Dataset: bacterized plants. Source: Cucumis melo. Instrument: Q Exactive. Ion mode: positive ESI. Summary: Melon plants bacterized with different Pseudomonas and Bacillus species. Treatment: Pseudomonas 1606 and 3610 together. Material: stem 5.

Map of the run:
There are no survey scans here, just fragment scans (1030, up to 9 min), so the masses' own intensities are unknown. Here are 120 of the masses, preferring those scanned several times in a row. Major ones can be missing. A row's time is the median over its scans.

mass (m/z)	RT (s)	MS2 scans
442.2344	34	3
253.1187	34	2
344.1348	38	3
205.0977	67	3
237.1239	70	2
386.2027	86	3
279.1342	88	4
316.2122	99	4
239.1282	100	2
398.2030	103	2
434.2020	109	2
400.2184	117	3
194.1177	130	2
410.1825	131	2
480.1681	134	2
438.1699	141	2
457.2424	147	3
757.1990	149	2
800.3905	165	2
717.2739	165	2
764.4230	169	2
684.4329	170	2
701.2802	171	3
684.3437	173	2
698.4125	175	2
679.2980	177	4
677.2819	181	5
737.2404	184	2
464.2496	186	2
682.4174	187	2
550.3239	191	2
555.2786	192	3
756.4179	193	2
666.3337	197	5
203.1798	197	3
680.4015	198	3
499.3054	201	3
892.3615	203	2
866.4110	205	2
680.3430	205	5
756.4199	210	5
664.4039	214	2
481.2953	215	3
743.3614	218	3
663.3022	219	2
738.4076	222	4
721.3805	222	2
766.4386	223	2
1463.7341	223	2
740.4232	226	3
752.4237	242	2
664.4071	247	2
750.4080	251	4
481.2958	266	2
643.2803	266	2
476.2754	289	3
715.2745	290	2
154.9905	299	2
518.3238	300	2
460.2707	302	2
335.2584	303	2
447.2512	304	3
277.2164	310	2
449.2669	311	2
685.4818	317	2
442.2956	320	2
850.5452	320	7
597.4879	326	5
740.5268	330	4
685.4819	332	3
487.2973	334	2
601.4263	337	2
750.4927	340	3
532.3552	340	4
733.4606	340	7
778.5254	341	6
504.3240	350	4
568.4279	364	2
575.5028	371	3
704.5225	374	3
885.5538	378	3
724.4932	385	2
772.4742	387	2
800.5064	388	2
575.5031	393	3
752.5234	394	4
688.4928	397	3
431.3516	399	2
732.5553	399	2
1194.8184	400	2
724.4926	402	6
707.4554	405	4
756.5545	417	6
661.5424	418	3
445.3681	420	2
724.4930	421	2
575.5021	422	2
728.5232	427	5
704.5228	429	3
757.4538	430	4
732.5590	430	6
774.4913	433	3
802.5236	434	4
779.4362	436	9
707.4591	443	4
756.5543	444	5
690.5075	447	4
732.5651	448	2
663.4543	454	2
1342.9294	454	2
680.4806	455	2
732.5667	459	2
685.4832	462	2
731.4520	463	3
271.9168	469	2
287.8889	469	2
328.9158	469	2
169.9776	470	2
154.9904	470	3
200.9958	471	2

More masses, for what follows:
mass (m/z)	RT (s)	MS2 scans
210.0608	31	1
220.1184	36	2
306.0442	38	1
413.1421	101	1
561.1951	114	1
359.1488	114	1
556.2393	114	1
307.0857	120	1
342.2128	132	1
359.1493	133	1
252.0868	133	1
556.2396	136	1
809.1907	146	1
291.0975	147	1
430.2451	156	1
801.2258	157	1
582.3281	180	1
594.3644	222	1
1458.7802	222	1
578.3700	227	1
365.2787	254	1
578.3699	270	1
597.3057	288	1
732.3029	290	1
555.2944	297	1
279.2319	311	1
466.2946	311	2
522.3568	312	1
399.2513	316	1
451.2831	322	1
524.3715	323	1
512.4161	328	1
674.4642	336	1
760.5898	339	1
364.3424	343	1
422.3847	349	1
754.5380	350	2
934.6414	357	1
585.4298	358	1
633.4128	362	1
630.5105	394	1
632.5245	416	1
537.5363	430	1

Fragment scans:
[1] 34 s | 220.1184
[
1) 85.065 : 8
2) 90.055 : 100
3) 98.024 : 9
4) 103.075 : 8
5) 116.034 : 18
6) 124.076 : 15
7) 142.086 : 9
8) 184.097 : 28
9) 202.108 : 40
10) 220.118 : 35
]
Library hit: pantothenic acid; C9H17NO5; [M+H]+; CC(C)(CO)C(O)C(=O)NCCC(=O)O.
Peaks: 220.118 precursor; 202.108 C9H16NO4+ (H2O lost); 184.097 C9H14NO3+ (2 H2O lost); 142.086 C7H12NO2+ (C2H6O3 lost); 124.076 C7H10NO+; 116.034 C4H6NO3+ (C5H12O2 lost); 103.075 C5H11O2+ (C4H7NO3 lost); 98.024 C4H4NO2+; 90.055 C3H8NO2+ (C6H10O3 lost); 85.065 C5H9O+ (C4H9NO4 lost)

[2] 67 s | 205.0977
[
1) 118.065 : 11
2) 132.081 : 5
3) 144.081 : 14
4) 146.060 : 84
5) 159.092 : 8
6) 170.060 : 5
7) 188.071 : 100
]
Tryptophan, C11H12N2O2, [M+H]+, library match (level 2). SMILES NC(Cc1c[nH]c2ccccc12)C(=O)O Could also be O=C(O)CNCc1c[nH]c2ccccc12.
Peaks: 188.071 C11H10NO2+ (NH3 lost); 170.060 C11H8NO+ (H2O + NH3 lost); 159.092 C10H11N2+ (CH2O2 lost); 146.060 C9H8NO+ (C2H5NO lost); 144.081 C10H10N+ (CH3NO2 lost); 132.081 C9H10N+ (C2H3NO2 lost); 118.065 C8H8N+ (C3H5NO2 lost)

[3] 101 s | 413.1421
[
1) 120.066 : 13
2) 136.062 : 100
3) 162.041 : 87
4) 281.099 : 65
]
[M+H]+ of C15H20N6O8, probably N6-Threonylcarbamoyladenosine, CC(O)C(NC(=O)Nc1ncnc2c1ncn2C1OC(CO)C(O)C1O)C(=O)O.
Peaks: 281.099 C10H13N6O4+ (C5H8O4 lost); 162.041 C6H4N5O+; 136.062 C5H6N5+ protonated adenine; 120.066 C4H10NO3+
Possible structures for C15H20N6O8 [M+H]+ (probability): N6-Threonylcarbamoyladenosine, CC(O)C(NC(=O)Nc1ncnc2c1ncn2C1OC(CO)C(O)C1O)C(=O)O 76%; other 24%

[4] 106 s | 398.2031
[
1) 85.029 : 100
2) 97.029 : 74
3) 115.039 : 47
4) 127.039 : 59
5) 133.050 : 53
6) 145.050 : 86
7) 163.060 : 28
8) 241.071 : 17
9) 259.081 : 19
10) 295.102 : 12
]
Tentatively C=C(C)CCOC1OC(COC2OCC(O)C(O)C2O)C(O)C(O)C1O or a related isomer (C16H28O10, [M+NH4]+).
Peaks: 295.102 C11H19O9+ (C5H13NO lost); 163.060 C6H11O5+; 145.050 C6H9O4+; 133.050 C5H9O4+; 127.039 C6H7O3+; 115.039 C5H7O3+; 97.029 C5H5O2+; 85.029 C4H5O2+
Possible structures for C16H28O10 [M+NH4]+ (probability): C=C(C)CCOC1OC(COC2OCC(O)C(O)C2O)C(O)C(O)C1O 8%; C=C(C)CCOC1OC(COC2OC(CO)C(O)C2O)C(O)C(O)C1O 5%; CCC=CCOC1OC(COC2OCC(O)C(O)C2O)C(O)C(O)C1O 5%; other 82%

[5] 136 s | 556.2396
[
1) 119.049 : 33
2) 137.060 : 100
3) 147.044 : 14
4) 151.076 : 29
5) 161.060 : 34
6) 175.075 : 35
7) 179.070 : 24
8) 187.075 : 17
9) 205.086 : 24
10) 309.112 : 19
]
Tentatively COc1cc(C(OC2OC(CO)C(O)C(O)C2O)C(CO)Oc2ccc(C=CCO)cc2OC)ccc1O or a related isomer (C26H34O12, [M+NH4]+).
Peaks: 205.086 C12H13O3+; 187.075 C12H11O2+; 179.070 C10H11O3+; 175.075 C11H11O2+; 161.060 C10H9O2+; 151.076 C9H11O2+; 147.044 C9H7O2+; 137.060 C8H9O2+; 119.049 C8H7O+

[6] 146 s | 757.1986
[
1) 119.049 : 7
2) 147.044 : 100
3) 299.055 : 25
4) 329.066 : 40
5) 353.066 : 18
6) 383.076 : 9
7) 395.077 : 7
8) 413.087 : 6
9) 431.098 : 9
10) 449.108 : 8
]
Isoorientin 2''-[p-coumaroyl-(->6)-glucoside], O=C(C=Cc1ccc(O)cc1)OCC1OC(OC2C(c3c(O)cc4oc(-c5ccc(O)c(O)c5)cc(=O)c4c3O)OC(CO)C(O)C2O)C(O)C(O)C1O or a close isomer (C36H36O18, [M+H]+).
Peaks: 449.108 C21H21O11+; 431.098 C21H19O10+; 413.087 C21H17O9+; 395.077 C21H15O8+; 383.076 C20H15O8+; 353.066 C19H13O7+; 329.066 C17H13O7+; 299.055 C16H11O6+; 147.044 C9H7O2+; 119.049 C8H7O+
Possible structures for C36H36O18 [M+H]+ (probability): Isoorientin 2''-[p-coumaroyl-(->6)-glucoside], O=C(C=Cc1ccc(O)cc1)OCC1OC(OC2C(c3c(O)cc4oc(-c5ccc(O)c(O)c5)cc(=O)c4c3O)OC(CO)C(O)C2O)C(O)C(O)C1O 10%; O=C(C=Cc1ccc(O)cc1)OCC1OC(Oc2cc3oc(-c4ccc(O)c(O)c4)cc(=O)c3c(O)c2C2OC(CO)C(O)C(O)C2O)C(O)C(O)C1O (in silico) 7%; other 83%

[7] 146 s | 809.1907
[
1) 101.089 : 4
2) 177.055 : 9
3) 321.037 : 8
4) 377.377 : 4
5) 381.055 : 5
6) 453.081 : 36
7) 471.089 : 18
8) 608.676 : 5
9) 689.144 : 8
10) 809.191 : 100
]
COc1cc(C=CC(=O)OCC2OC(OC3C(c4c(O)cc5oc(-c6ccc(O)c(O)c6)cc(=O)c5c4O)OC(CO)C(O)C3O)C(O)C(O)C2O)ccc1O or a close isomer (C37H38O19, [M+Na]+).
Peaks: 809.191 precursor; 471.089 C21H20NaO11+; 321.037 C16H10NaO6+; 177.055 C10H9O3+
Possible structures for C37H38O19 [M+Na]+ (probability): COc1cc(C=CC(=O)OCC2OC(OC3C(c4c(O)cc5oc(-c6ccc(O)c(O)c6)cc(=O)c5c4O)OC(CO)C(O)C3O)C(O)C(O)C2O)ccc1O 23%; other 77%

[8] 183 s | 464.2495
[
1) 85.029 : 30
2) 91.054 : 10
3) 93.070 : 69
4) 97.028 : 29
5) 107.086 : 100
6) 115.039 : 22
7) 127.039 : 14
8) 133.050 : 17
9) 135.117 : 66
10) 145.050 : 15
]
[M+NH4]+ of C21H34O10; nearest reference CC1(C)C2CC=C(COC3OC(COC4OCC(O)(CO)C4O)C(O)C(O)C3O)C1C2, or a close isomer. Alternative with the same formula: [(1S,5R)-6,6-Dimethylbicyclo[3.1.1]hept-2-en-2-yl]methyl 6-O-alpha-L-arabinopyranosyl-beta-D-glucopyranoside (CC1(C)C2CC=C(COC3OC(COC4OCC(O)C(O)C4O)C(O)C(O)C3O)C1C2).
Peaks: 145.050 C6H9O4+; 135.117 C10H15+; 133.050 C5H9O4+; 127.039 C6H7O3+; 115.039 C5H7O3+; 107.086 C8H11+; 97.028 C5H5O2+; 93.070 C7H9+; 91.054 C7H7+; 85.029 C4H5O2+

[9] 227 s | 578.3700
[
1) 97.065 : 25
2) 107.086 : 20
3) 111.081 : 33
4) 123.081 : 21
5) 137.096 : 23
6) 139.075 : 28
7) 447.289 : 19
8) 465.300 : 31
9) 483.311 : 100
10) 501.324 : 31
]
Formula C32H48O8, ion [M+NH4]+. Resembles Cucurbitacin q1 (CC(=O)OC(C)(C)C=CC(=O)C(C)(O)C1C(O)CC2(C)C3CC=C4C(CC(O)C(O)C4(C)C)C3(C)C(=O)CC12C) but not peak for peak; possibly an isomer.
Peaks: 483.311 C30H43O5+; 465.300 C30H41O4+; 447.289 C30H39O3+; 139.075 C8H11O2+; 137.096 C9H13O+; 123.081 C8H11O+; 111.081 C7H11O+; 107.086 C8H11+; 97.065 C6H9O+

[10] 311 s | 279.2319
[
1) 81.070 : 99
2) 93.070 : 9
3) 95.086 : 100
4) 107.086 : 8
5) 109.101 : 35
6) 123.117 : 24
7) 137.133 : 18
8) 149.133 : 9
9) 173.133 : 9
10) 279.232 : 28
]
C18H30O2, seen as [M+H]+: FA 18:3.
Peaks: 279.232 precursor; 149.133 C11H17+ (C7H14O2 lost); 137.133 C10H17+ (C8H14O2 lost); 123.117 C9H15+ (C9H16O2 lost); 109.101 C8H13+ (C10H18O2 lost); 107.086 C8H11+ (C10H20O2 lost); 95.086 C7H11+ (C11H20O2 lost); 93.070 C7H9+ (C11H22O2 lost); 81.070 C6H9+ (C12H22O2 lost)

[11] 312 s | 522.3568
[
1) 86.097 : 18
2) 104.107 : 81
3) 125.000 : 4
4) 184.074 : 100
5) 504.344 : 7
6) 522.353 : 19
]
LPC 18:1, C26H52NO7P, [M+H]+; lysophosphatidylcholine by its class-specific fragments.
Peaks: 522.353 precursor; 504.344 C26H51NO6P+ (H2O lost); 184.074 C5H15NO4P+; 125.000 C2H6O4P+; 104.107 C5H14NO+; 86.097 C5H12N+

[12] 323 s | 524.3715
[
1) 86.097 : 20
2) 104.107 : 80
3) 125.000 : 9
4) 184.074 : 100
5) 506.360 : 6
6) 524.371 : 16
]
[M+H]+ of LPC 18:0, C26H54NO7P (rule-based lipid annotation).
Peaks: 524.371 precursor; 506.360 C26H53NO6P+ (H2O lost); 184.074 C5H15NO4P+; 125.000 C2H6O4P+; 104.107 C5H14NO+; 86.097 C5H12N+

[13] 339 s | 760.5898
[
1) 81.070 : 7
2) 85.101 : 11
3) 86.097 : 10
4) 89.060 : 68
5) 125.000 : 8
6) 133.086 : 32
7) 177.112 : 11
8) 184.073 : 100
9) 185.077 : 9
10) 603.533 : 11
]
Fragments are those of a phosphatidylcholine. Mass fits PC 34:1, C42H82NO8P, as [M+H]+.
Peaks: 603.533 C39H71O4+; 184.073 C5H15NO4P+; 125.000 C2H6O4P+; 86.097 C5H12N+; 85.101 C6H13+; 81.070 C6H9+

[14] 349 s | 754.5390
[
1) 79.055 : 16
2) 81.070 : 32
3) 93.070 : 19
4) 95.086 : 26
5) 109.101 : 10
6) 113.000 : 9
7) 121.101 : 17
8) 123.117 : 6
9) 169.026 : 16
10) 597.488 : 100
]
Likely the lipid PA 39:5 (C42H73O8P, [M+NH4]+).
Peaks: 169.026 C4H10O5P+; 123.117 C9H15+; 121.101 C9H13+; 113.000 CH6O4P+; 109.101 C8H13+; 95.086 C7H11+; 93.070 C7H9+; 81.070 C6H9+; 79.055 C6H7+

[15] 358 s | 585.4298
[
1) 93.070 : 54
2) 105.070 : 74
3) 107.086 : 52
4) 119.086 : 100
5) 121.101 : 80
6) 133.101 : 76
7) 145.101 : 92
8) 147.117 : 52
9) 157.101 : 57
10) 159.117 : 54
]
[M+H]+ of C40H56O3. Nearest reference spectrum Antheraxanthin, C(=CC1=C(C)CC(O)CC1(C)C)C(C)=CC=CC(C)=CC=CC=C(C)C=CC=C(C)C=CC12OC1(C)CC(O)CC2(C)C; the fit is partial, so an isomer is as likely.
Peaks: 159.117 C12H15+; 157.101 C12H13+; 147.117 C11H15+; 145.101 C11H13+; 133.101 C10H13+; 121.101 C9H13+; 119.086 C9H11+; 107.086 C8H11+; 105.070 C8H9+; 93.070 C7H9+

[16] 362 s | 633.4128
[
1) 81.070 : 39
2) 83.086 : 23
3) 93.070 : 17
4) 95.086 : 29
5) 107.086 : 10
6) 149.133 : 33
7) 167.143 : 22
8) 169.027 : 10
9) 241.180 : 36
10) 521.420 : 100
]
A weak lead: PA 30:2;O, C33H61O9P, [M+H]+.
Peaks: 521.420 C32H57O5+ (CH5O4P lost); 241.180 C14H25O3+; 169.027 C4H10O5P+; 167.143 C11H19O+; 149.133 C11H17+; 107.086 C8H11+; 95.086 C7H11+; 93.070 C7H9+; 83.086 C6H11+; 81.070 C6H9+

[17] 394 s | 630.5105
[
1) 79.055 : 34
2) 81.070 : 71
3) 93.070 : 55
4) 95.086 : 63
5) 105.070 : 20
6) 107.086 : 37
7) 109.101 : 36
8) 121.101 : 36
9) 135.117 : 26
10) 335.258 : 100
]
Level 3: DG 18:3_18:3 | C39H64O5 | [M+NH4]+.
Peaks: 335.258 C21H35O3+; 135.117 C10H15+; 121.101 C9H13+; 109.101 C8H13+; 107.086 C8H11+; 105.070 C8H9+; 95.086 C7H11+; 93.070 C7H9+; 81.070 C6H9+; 79.055 C6H7+

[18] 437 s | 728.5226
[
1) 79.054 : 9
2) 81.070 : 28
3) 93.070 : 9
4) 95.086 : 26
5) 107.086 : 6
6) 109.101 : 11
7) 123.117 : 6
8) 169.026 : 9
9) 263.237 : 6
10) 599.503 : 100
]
[M+NH4]+ of C40H71O8P; probably CCCCCC=CCC=CCCCCCCCC(=O)OCC(COP(=O)(O)OC)OC(=O)CCCCCCCC=CCC=CCCCCC or a near isomer.
Peaks: 599.503 C39H67O4+; 263.237 C18H31O+; 169.026 C4H10O5P+; 123.117 C9H15+; 109.101 C8H13+; 107.086 C8H11+; 95.086 C7H11+; 93.070 C7H9+; 81.070 C6H9+; 79.054 C6H7+

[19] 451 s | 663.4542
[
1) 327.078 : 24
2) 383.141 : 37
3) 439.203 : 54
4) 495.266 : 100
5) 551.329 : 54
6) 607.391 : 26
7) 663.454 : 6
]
Neutral formula C42H63O4P ([M+H]+); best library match Tris(2,4-di-tert-butylphenyl)phosphate, SMILES CC(C)(C)c1ccc(OP(=O)(Oc2ccc(C(C)(C)C)cc2C(C)(C)C)Oc2ccc(C(C)(C)C)cc2C(C)(C)C)c(C(C)(C)C)c1.
Peaks: 663.454 precursor; 607.391 C38H56O4P+ (C4H8 lost); 551.329 C34H48O4P+ (C8H16 lost); 495.266 C30H40O4P+ (C12H24 lost); 439.203 C26H32O4P+; 383.141 C22H24O4P+

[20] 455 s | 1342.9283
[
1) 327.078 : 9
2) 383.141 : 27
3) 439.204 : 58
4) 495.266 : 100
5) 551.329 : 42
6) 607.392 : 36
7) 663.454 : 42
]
Elutes with scan 19, and together they fit one molecule, C42H63O4P, as [M+H]+ there and [2M+NH4]+ here. Tentatively Tris(2,4-di-tert-butylphenyl)phosphate, CC(C)(C)c1ccc(OP(=O)(Oc2ccc(C(C)(C)C)cc2C(C)(C)C)Oc2ccc(C(C)(C)C)cc2C(C)(C)C)c(C(C)(C)C)c1 (C42H63O4P, [2M+NH4]+). This ion alone may not settle the call.
Peaks: 495.266 C30H40O4P+; 439.204 C26H32O4P+; 383.141 C22H24O4P+; 327.078 C18H16O4P+

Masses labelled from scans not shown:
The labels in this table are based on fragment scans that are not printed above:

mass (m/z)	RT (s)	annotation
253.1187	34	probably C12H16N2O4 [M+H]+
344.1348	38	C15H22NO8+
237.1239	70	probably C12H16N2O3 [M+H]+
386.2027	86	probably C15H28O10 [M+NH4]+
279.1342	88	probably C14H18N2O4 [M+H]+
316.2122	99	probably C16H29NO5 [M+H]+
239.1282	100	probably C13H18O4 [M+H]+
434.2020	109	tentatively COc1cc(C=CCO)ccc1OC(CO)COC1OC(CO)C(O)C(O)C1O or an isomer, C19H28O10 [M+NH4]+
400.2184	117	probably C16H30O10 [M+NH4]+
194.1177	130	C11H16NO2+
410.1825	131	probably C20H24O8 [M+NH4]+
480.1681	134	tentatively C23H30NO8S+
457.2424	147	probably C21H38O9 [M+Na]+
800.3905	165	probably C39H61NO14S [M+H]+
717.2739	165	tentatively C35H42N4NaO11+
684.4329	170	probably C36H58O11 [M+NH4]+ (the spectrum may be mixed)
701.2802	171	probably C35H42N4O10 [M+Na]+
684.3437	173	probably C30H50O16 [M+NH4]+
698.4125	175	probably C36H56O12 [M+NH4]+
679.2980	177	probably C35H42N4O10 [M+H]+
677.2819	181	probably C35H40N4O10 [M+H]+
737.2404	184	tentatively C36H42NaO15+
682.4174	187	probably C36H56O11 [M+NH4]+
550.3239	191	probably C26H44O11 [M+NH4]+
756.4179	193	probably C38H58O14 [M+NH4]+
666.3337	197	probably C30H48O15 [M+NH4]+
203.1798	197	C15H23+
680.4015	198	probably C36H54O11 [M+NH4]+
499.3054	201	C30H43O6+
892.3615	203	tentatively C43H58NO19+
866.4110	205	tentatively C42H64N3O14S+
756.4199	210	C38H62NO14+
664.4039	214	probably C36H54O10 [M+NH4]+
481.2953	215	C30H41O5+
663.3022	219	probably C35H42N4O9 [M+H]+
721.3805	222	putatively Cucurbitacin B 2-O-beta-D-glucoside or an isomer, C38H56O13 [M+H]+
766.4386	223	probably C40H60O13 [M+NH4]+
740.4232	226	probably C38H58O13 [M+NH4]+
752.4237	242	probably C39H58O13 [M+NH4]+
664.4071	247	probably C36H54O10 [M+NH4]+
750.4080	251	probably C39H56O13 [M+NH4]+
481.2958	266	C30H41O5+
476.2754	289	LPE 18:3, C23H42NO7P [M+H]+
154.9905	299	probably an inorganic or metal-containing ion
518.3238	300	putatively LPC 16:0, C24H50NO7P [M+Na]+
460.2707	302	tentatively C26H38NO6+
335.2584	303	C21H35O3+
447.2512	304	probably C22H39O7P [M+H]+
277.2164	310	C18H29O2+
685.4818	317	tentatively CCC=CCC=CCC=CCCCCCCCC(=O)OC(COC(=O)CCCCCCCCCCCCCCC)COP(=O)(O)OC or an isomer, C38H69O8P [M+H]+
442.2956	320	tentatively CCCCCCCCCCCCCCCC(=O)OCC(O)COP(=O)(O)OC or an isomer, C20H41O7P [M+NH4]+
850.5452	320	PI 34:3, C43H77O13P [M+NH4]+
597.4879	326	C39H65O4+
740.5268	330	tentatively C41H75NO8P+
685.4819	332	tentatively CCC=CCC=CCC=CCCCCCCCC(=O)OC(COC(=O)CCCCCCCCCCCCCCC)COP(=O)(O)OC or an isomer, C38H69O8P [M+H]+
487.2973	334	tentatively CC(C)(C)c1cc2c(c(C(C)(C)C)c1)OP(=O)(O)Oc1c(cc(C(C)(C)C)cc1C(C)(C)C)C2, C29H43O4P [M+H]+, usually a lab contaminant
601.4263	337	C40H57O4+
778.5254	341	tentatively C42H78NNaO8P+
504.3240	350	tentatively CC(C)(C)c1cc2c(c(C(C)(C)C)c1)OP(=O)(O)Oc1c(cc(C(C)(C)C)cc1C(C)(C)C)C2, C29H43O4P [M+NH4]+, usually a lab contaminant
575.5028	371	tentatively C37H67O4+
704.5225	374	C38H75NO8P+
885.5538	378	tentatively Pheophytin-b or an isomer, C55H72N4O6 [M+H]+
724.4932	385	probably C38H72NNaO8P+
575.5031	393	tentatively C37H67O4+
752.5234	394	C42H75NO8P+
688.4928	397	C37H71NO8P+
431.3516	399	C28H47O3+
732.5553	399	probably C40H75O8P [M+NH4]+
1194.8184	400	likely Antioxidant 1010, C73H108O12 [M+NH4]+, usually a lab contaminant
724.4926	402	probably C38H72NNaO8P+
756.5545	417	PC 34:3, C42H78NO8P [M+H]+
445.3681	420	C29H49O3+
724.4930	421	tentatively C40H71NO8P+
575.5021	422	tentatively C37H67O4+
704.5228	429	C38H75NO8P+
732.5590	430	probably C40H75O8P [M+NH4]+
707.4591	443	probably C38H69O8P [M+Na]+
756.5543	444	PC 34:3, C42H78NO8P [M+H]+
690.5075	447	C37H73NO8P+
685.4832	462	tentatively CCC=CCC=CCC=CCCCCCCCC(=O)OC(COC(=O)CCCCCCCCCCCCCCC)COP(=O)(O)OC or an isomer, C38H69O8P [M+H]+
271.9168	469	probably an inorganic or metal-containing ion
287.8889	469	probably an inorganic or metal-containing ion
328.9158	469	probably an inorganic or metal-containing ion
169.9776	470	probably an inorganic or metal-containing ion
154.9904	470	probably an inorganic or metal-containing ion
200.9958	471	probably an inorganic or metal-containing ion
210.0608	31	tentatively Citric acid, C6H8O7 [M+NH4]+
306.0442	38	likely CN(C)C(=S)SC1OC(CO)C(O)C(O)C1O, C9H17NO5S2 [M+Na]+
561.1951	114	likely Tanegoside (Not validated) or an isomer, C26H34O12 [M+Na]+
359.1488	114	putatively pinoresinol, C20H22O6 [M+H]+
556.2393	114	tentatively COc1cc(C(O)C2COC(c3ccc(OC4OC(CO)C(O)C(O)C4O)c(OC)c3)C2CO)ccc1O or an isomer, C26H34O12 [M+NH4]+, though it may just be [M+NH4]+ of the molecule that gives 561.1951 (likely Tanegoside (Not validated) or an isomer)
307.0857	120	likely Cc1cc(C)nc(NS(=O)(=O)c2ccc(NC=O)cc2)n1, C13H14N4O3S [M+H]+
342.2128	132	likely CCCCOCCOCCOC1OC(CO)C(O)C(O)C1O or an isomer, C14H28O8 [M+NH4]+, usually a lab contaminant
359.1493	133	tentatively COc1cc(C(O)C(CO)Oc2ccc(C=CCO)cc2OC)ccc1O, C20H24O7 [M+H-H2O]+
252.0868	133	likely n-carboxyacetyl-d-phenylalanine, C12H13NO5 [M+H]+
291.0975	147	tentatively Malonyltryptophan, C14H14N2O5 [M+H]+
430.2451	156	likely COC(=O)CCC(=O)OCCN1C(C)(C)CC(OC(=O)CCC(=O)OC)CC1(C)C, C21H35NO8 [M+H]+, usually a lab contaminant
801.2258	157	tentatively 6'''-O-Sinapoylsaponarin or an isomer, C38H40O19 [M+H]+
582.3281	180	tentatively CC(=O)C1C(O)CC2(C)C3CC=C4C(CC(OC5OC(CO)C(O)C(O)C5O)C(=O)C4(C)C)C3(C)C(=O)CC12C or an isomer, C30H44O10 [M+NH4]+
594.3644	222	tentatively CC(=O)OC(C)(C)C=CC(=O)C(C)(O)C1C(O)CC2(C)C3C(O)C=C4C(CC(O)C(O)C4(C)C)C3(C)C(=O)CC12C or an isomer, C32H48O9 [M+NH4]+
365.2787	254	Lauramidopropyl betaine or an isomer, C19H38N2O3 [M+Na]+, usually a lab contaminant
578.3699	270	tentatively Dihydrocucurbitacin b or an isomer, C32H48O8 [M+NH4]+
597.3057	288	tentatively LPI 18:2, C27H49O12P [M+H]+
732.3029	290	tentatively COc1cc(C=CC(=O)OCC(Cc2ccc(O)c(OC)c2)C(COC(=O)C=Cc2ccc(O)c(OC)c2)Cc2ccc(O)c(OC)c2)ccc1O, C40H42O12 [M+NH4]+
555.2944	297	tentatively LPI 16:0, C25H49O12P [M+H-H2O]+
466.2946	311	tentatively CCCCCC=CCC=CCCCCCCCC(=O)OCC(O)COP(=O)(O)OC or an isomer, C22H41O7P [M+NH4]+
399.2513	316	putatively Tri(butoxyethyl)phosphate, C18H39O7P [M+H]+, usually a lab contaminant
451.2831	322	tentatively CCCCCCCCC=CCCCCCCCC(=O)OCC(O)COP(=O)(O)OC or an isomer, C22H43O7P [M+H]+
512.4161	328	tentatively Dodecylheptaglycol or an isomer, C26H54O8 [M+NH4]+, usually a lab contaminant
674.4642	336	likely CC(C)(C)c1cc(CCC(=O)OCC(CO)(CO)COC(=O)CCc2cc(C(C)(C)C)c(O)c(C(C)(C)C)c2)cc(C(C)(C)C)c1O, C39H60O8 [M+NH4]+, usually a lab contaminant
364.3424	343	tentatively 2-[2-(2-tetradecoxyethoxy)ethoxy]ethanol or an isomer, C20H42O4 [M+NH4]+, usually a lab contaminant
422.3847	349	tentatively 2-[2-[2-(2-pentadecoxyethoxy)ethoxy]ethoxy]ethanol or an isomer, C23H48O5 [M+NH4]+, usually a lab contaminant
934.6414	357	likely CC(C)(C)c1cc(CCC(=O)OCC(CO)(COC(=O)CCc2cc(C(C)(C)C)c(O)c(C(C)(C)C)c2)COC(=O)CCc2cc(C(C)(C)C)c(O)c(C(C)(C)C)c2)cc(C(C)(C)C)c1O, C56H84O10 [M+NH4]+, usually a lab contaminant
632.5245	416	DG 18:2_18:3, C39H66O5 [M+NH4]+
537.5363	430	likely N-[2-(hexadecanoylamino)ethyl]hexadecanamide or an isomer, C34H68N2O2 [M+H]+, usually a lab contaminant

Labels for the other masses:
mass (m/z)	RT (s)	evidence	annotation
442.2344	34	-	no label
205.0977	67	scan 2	putatively Tryptophan or an isomer, C11H12N2O2 [M+H]+
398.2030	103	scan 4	tentatively C=C(C)CCOC1OC(COC2OCC(O)C(O)C2O)C(O)C(O)C1O or an isomer, C16H28O10 [M+NH4]+
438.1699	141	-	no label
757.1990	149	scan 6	Isoorientin 2''-[p-coumaroyl-(->6)-glucoside] or an isomer, C36H36O18 [M+H]+
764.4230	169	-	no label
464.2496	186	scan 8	tentatively CC1(C)C2CC=C(COC3OC(COC4OCC(O)(CO)C4O)C(O)C(O)C3O)C1C2 or an isomer, C21H34O10 [M+NH4]+
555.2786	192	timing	probably [M+Na]+ of the molecule that gives 550.3239 (C26H44O11)
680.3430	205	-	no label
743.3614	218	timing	probably [M+Na]+ of the molecule that gives 721.3805 (putatively Cucurbitacin B 2-O-beta-D-glucoside or an isomer)
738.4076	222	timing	probably [M+NH4]+ of the molecule that gives 721.3805 (putatively Cucurbitacin B 2-O-beta-D-glucoside or an isomer)
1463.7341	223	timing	probably [2M+Na]+ of the molecule that gives 721.3805 (putatively Cucurbitacin B 2-O-beta-D-glucoside or an isomer)
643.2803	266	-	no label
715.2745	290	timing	probably [M+H]+ of the molecule that gives 732.3029 (C40H42O12)
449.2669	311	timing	probably [M+H]+ of the molecule that gives 466.2946 (tentatively CCCCCC=CCC=CCCCCCCCC(=O)OCC(O)COP(=O)(O)OC or an isomer)
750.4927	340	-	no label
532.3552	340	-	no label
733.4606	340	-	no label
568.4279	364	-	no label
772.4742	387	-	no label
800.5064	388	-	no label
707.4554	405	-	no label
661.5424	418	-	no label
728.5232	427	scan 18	likely CCCCCC=CCC=CCCCCCCCC(=O)OCC(COP(=O)(O)OC)OC(=O)CCCCCCCC=CCC=CCCCCC or an isomer, C40H71O8P [M+NH4]+
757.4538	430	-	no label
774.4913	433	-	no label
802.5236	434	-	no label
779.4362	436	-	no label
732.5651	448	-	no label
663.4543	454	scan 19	putatively Tris(2,4-di-tert-butylphenyl)phosphate, C42H63O4P [M+H]+, usually a lab contaminant
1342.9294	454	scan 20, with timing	probably [2M+NH4]+ of the molecule that gives 663.4543 (putatively Tris(2,4-di-tert-butylphenyl)phosphate), usually a lab contaminant
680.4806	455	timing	probably [M+NH4]+ of the molecule that gives 663.4543 (putatively Tris(2,4-di-tert-butylphenyl)phosphate), usually a lab contaminant
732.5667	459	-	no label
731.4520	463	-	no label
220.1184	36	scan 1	putatively pantothenic acid, C9H17NO5 [M+H]+
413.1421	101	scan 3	likely N6-Threonylcarbamoyladenosine, C15H20N6O8 [M+H]+
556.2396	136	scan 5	tentatively COc1cc(C(OC2OC(CO)C(O)C(O)C2O)C(CO)Oc2ccc(C=CCO)cc2OC)ccc1O or an isomer, C26H34O12 [M+NH4]+
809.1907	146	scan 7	COc1cc(C=CC(=O)OCC2OC(OC3C(c4c(O)cc5oc(-c6ccc(O)c(O)c6)cc(=O)c5c4O)OC(CO)C(O)C3O)C(O)C(O)C2O)ccc1O or an isomer, C37H38O19 [M+Na]+
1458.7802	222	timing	probably [2M+NH4]+ of the molecule that gives 721.3805 (putatively Cucurbitacin B 2-O-beta-D-glucoside or an isomer)
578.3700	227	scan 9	tentatively Cucurbitacin q1 or an isomer, C32H48O8 [M+NH4]+
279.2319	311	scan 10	putatively FA 18:3, C18H30O2 [M+H]+
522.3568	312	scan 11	LPC 18:1, C26H52NO7P [M+H]+
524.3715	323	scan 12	LPC 18:0, C26H54NO7P [M+H]+
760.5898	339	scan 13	PC 34:1, C42H82NO8P [M+H]+
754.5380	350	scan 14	likely PA 39:5, C42H73O8P [M+NH4]+
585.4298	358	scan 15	tentatively Antheraxanthin or an isomer, C40H56O3 [M+H]+
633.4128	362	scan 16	tentatively PA 30:2;O, C33H61O9P [M+H]+
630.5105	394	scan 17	DG 18:3_18:3, C39H64O5 [M+NH4]+

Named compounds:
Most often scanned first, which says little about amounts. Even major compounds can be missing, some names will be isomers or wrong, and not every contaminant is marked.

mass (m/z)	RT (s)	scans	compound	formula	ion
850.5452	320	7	PI 34:3	C43H77O13P	[M+NH4]+
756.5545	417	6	PC 34:3	C42H78NO8P	[M+H]+
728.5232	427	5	likely CCCCCC=CCC=CCCCCCCCC(=O)OCC(COP(=O)(O)OC)OC(=O)CCCCCCCC=CCC=CCCCCC or an isomer	C40H71O8P	[M+NH4]+
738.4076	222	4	putatively Cucurbitacin B 2-O-beta-D-glucoside or an isomer	C38H56O13	probably [M+NH4]+
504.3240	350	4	tentatively CC(C)(C)c1cc2c(c(C(C)(C)C)c1)OP(=O)(O)Oc1c(cc(C(C)(C)C)cc1C(C)(C)C)C2, usually a lab contaminant	C29H43O4P	[M+NH4]+
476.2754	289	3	LPE 18:3	C23H42NO7P	[M+H]+
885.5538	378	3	tentatively Pheophytin-b or an isomer	C55H72N4O6	[M+H]+
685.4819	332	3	tentatively CCC=CCC=CCC=CCCCCCCCC(=O)OC(COC(=O)CCCCCCCCCCCCCCC)COP(=O)(O)OC or an isomer	C38H69O8P	[M+H]+
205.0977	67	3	putatively Tryptophan or an isomer	C11H12N2O2	[M+H]+
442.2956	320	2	tentatively CCCCCCCCCCCCCCCC(=O)OCC(O)COP(=O)(O)OC or an isomer	C20H41O7P	[M+NH4]+
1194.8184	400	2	likely Antioxidant 1010, usually a lab contaminant	C73H108O12	[M+NH4]+
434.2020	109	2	tentatively COc1cc(C=CCO)ccc1OC(CO)COC1OC(CO)C(O)C(O)C1O or an isomer	C19H28O10	[M+NH4]+
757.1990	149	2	Isoorientin 2''-[p-coumaroyl-(->6)-glucoside] or an isomer	C36H36O18	[M+H]+
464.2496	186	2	tentatively CC1(C)C2CC=C(COC3OC(COC4OCC(O)(CO)C4O)C(O)C(O)C3O)C1C2 or an isomer	C21H34O10	[M+NH4]+
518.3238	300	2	putatively LPC 16:0	C24H50NO7P	[M+Na]+
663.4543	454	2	putatively Tris(2,4-di-tert-butylphenyl)phosphate, usually a lab contaminant	C42H63O4P	[M+H]+
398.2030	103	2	tentatively C=C(C)CCOC1OC(COC2OCC(O)C(O)C2O)C(O)C(O)C1O or an isomer	C16H28O10	[M+NH4]+
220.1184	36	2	putatively pantothenic acid	C9H17NO5	[M+H]+
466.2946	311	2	tentatively CCCCCC=CCC=CCCCCCCCC(=O)OCC(O)COP(=O)(O)OC or an isomer	C22H41O7P	[M+NH4]+
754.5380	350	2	likely PA 39:5	C42H73O8P	[M+NH4]+
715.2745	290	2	tentatively COc1cc(C=CC(=O)OCC(Cc2ccc(O)c(OC)c2)C(COC(=O)C=Cc2ccc(O)c(OC)c2)Cc2ccc(O)c(OC)c2)ccc1O	C40H42O12	probably [M+H]+
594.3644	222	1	tentatively CC(=O)OC(C)(C)C=CC(=O)C(C)(O)C1C(O)CC2(C)C3C(O)C=C4C(CC(O)C(O)C4(C)C)C3(C)C(=O)CC12C or an isomer	C32H48O9	[M+NH4]+
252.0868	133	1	likely n-carboxyacetyl-d-phenylalanine	C12H13NO5	[M+H]+
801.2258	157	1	tentatively 6'''-O-Sinapoylsaponarin or an isomer	C38H40O19	[M+H]+
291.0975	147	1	tentatively Malonyltryptophan	C14H14N2O5	[M+H]+
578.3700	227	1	tentatively Cucurbitacin q1 or an isomer	C32H48O8	[M+NH4]+
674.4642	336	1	likely CC(C)(C)c1cc(CCC(=O)OCC(CO)(CO)COC(=O)CCc2cc(C(C)(C)C)c(O)c(C(C)(C)C)c2)cc(C(C)(C)C)c1O, usually a lab contaminant	C39H60O8	[M+NH4]+
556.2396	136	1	tentatively COc1cc(C(OC2OC(CO)C(O)C(O)C2O)C(CO)Oc2ccc(C=CCO)cc2OC)ccc1O or an isomer	C26H34O12	[M+NH4]+
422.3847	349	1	tentatively 2-[2-[2-(2-pentadecoxyethoxy)ethoxy]ethoxy]ethanol or an isomer, usually a lab contaminant	C23H48O5	[M+NH4]+
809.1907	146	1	COc1cc(C=CC(=O)OCC2OC(OC3C(c4c(O)cc5oc(-c6ccc(O)c(O)c6)cc(=O)c5c4O)OC(CO)C(O)C3O)C(O)C(O)C2O)ccc1O or an isomer	C37H38O19	[M+Na]+
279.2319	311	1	putatively FA 18:3	C18H30O2	[M+H]+
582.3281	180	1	tentatively CC(=O)C1C(O)CC2(C)C3CC=C4C(CC(OC5OC(CO)C(O)C(O)C5O)C(=O)C4(C)C)C3(C)C(=O)CC12C or an isomer	C30H44O10	[M+NH4]+
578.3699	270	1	tentatively Dihydrocucurbitacin b or an isomer	C32H48O8	[M+NH4]+
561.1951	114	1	likely Tanegoside (Not validated) or an isomer	C26H34O12	[M+Na]+
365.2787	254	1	Lauramidopropyl betaine or an isomer, usually a lab contaminant	C19H38N2O3	[M+Na]+
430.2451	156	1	likely COC(=O)CCC(=O)OCCN1C(C)(C)CC(OC(=O)CCC(=O)OC)CC1(C)C, usually a lab contaminant	C21H35NO8	[M+H]+
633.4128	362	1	tentatively PA 30:2;O	C33H61O9P	[M+H]+
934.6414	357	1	likely CC(C)(C)c1cc(CCC(=O)OCC(CO)(COC(=O)CCc2cc(C(C)(C)C)c(O)c(C(C)(C)C)c2)COC(=O)CCc2cc(C(C)(C)C)c(O)c(C(C)(C)C)c2)cc(C(C)(C)C)c1O, usually a lab contaminant	C56H84O10	[M+NH4]+
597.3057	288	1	tentatively LPI 18:2	C27H49O12P	[M+H]+
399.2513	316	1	putatively Tri(butoxyethyl)phosphate, usually a lab contaminant	C18H39O7P	[M+H]+
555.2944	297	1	tentatively LPI 16:0	C25H49O12P	[M+H-H2O]+
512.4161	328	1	tentatively Dodecylheptaglycol or an isomer, usually a lab contaminant	C26H54O8	[M+NH4]+
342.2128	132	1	likely CCCCOCCOCCOC1OC(CO)C(O)C(O)C1O or an isomer, usually a lab contaminant	C14H28O8	[M+NH4]+
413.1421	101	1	likely N6-Threonylcarbamoyladenosine	C15H20N6O8	[M+H]+
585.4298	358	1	tentatively Antheraxanthin or an isomer	C40H56O3	[M+H]+
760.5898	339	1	PC 34:1	C42H82NO8P	[M+H]+
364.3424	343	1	tentatively 2-[2-(2-tetradecoxyethoxy)ethoxy]ethanol or an isomer, usually a lab contaminant	C20H42O4	[M+NH4]+
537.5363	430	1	likely N-[2-(hexadecanoylamino)ethyl]hexadecanamide or an isomer, usually a lab contaminant	C34H68N2O2	[M+H]+
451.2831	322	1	tentatively CCCCCCCCC=CCCCCCCCC(=O)OCC(O)COP(=O)(O)OC or an isomer	C22H43O7P	[M+H]+
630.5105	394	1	DG 18:3_18:3	C39H64O5	[M+NH4]+
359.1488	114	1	putatively pinoresinol	C20H22O6	[M+H]+
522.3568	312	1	LPC 18:1	C26H52NO7P	[M+H]+
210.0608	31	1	tentatively Citric acid	C6H8O7	[M+NH4]+
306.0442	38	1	likely CN(C)C(=S)SC1OC(CO)C(O)C(O)C1O	C9H17NO5S2	[M+Na]+
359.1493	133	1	tentatively COc1cc(C(O)C(CO)Oc2ccc(C=CCO)cc2OC)ccc1O	C20H24O7	[M+H-H2O]+
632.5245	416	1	DG 18:2_18:3	C39H66O5	[M+NH4]+
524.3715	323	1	LPC 18:0	C26H54NO7P	[M+H]+
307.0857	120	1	likely Cc1cc(C)nc(NS(=O)(=O)c2ccc(NC=O)cc2)n1	C13H14N4O3S	[M+H]+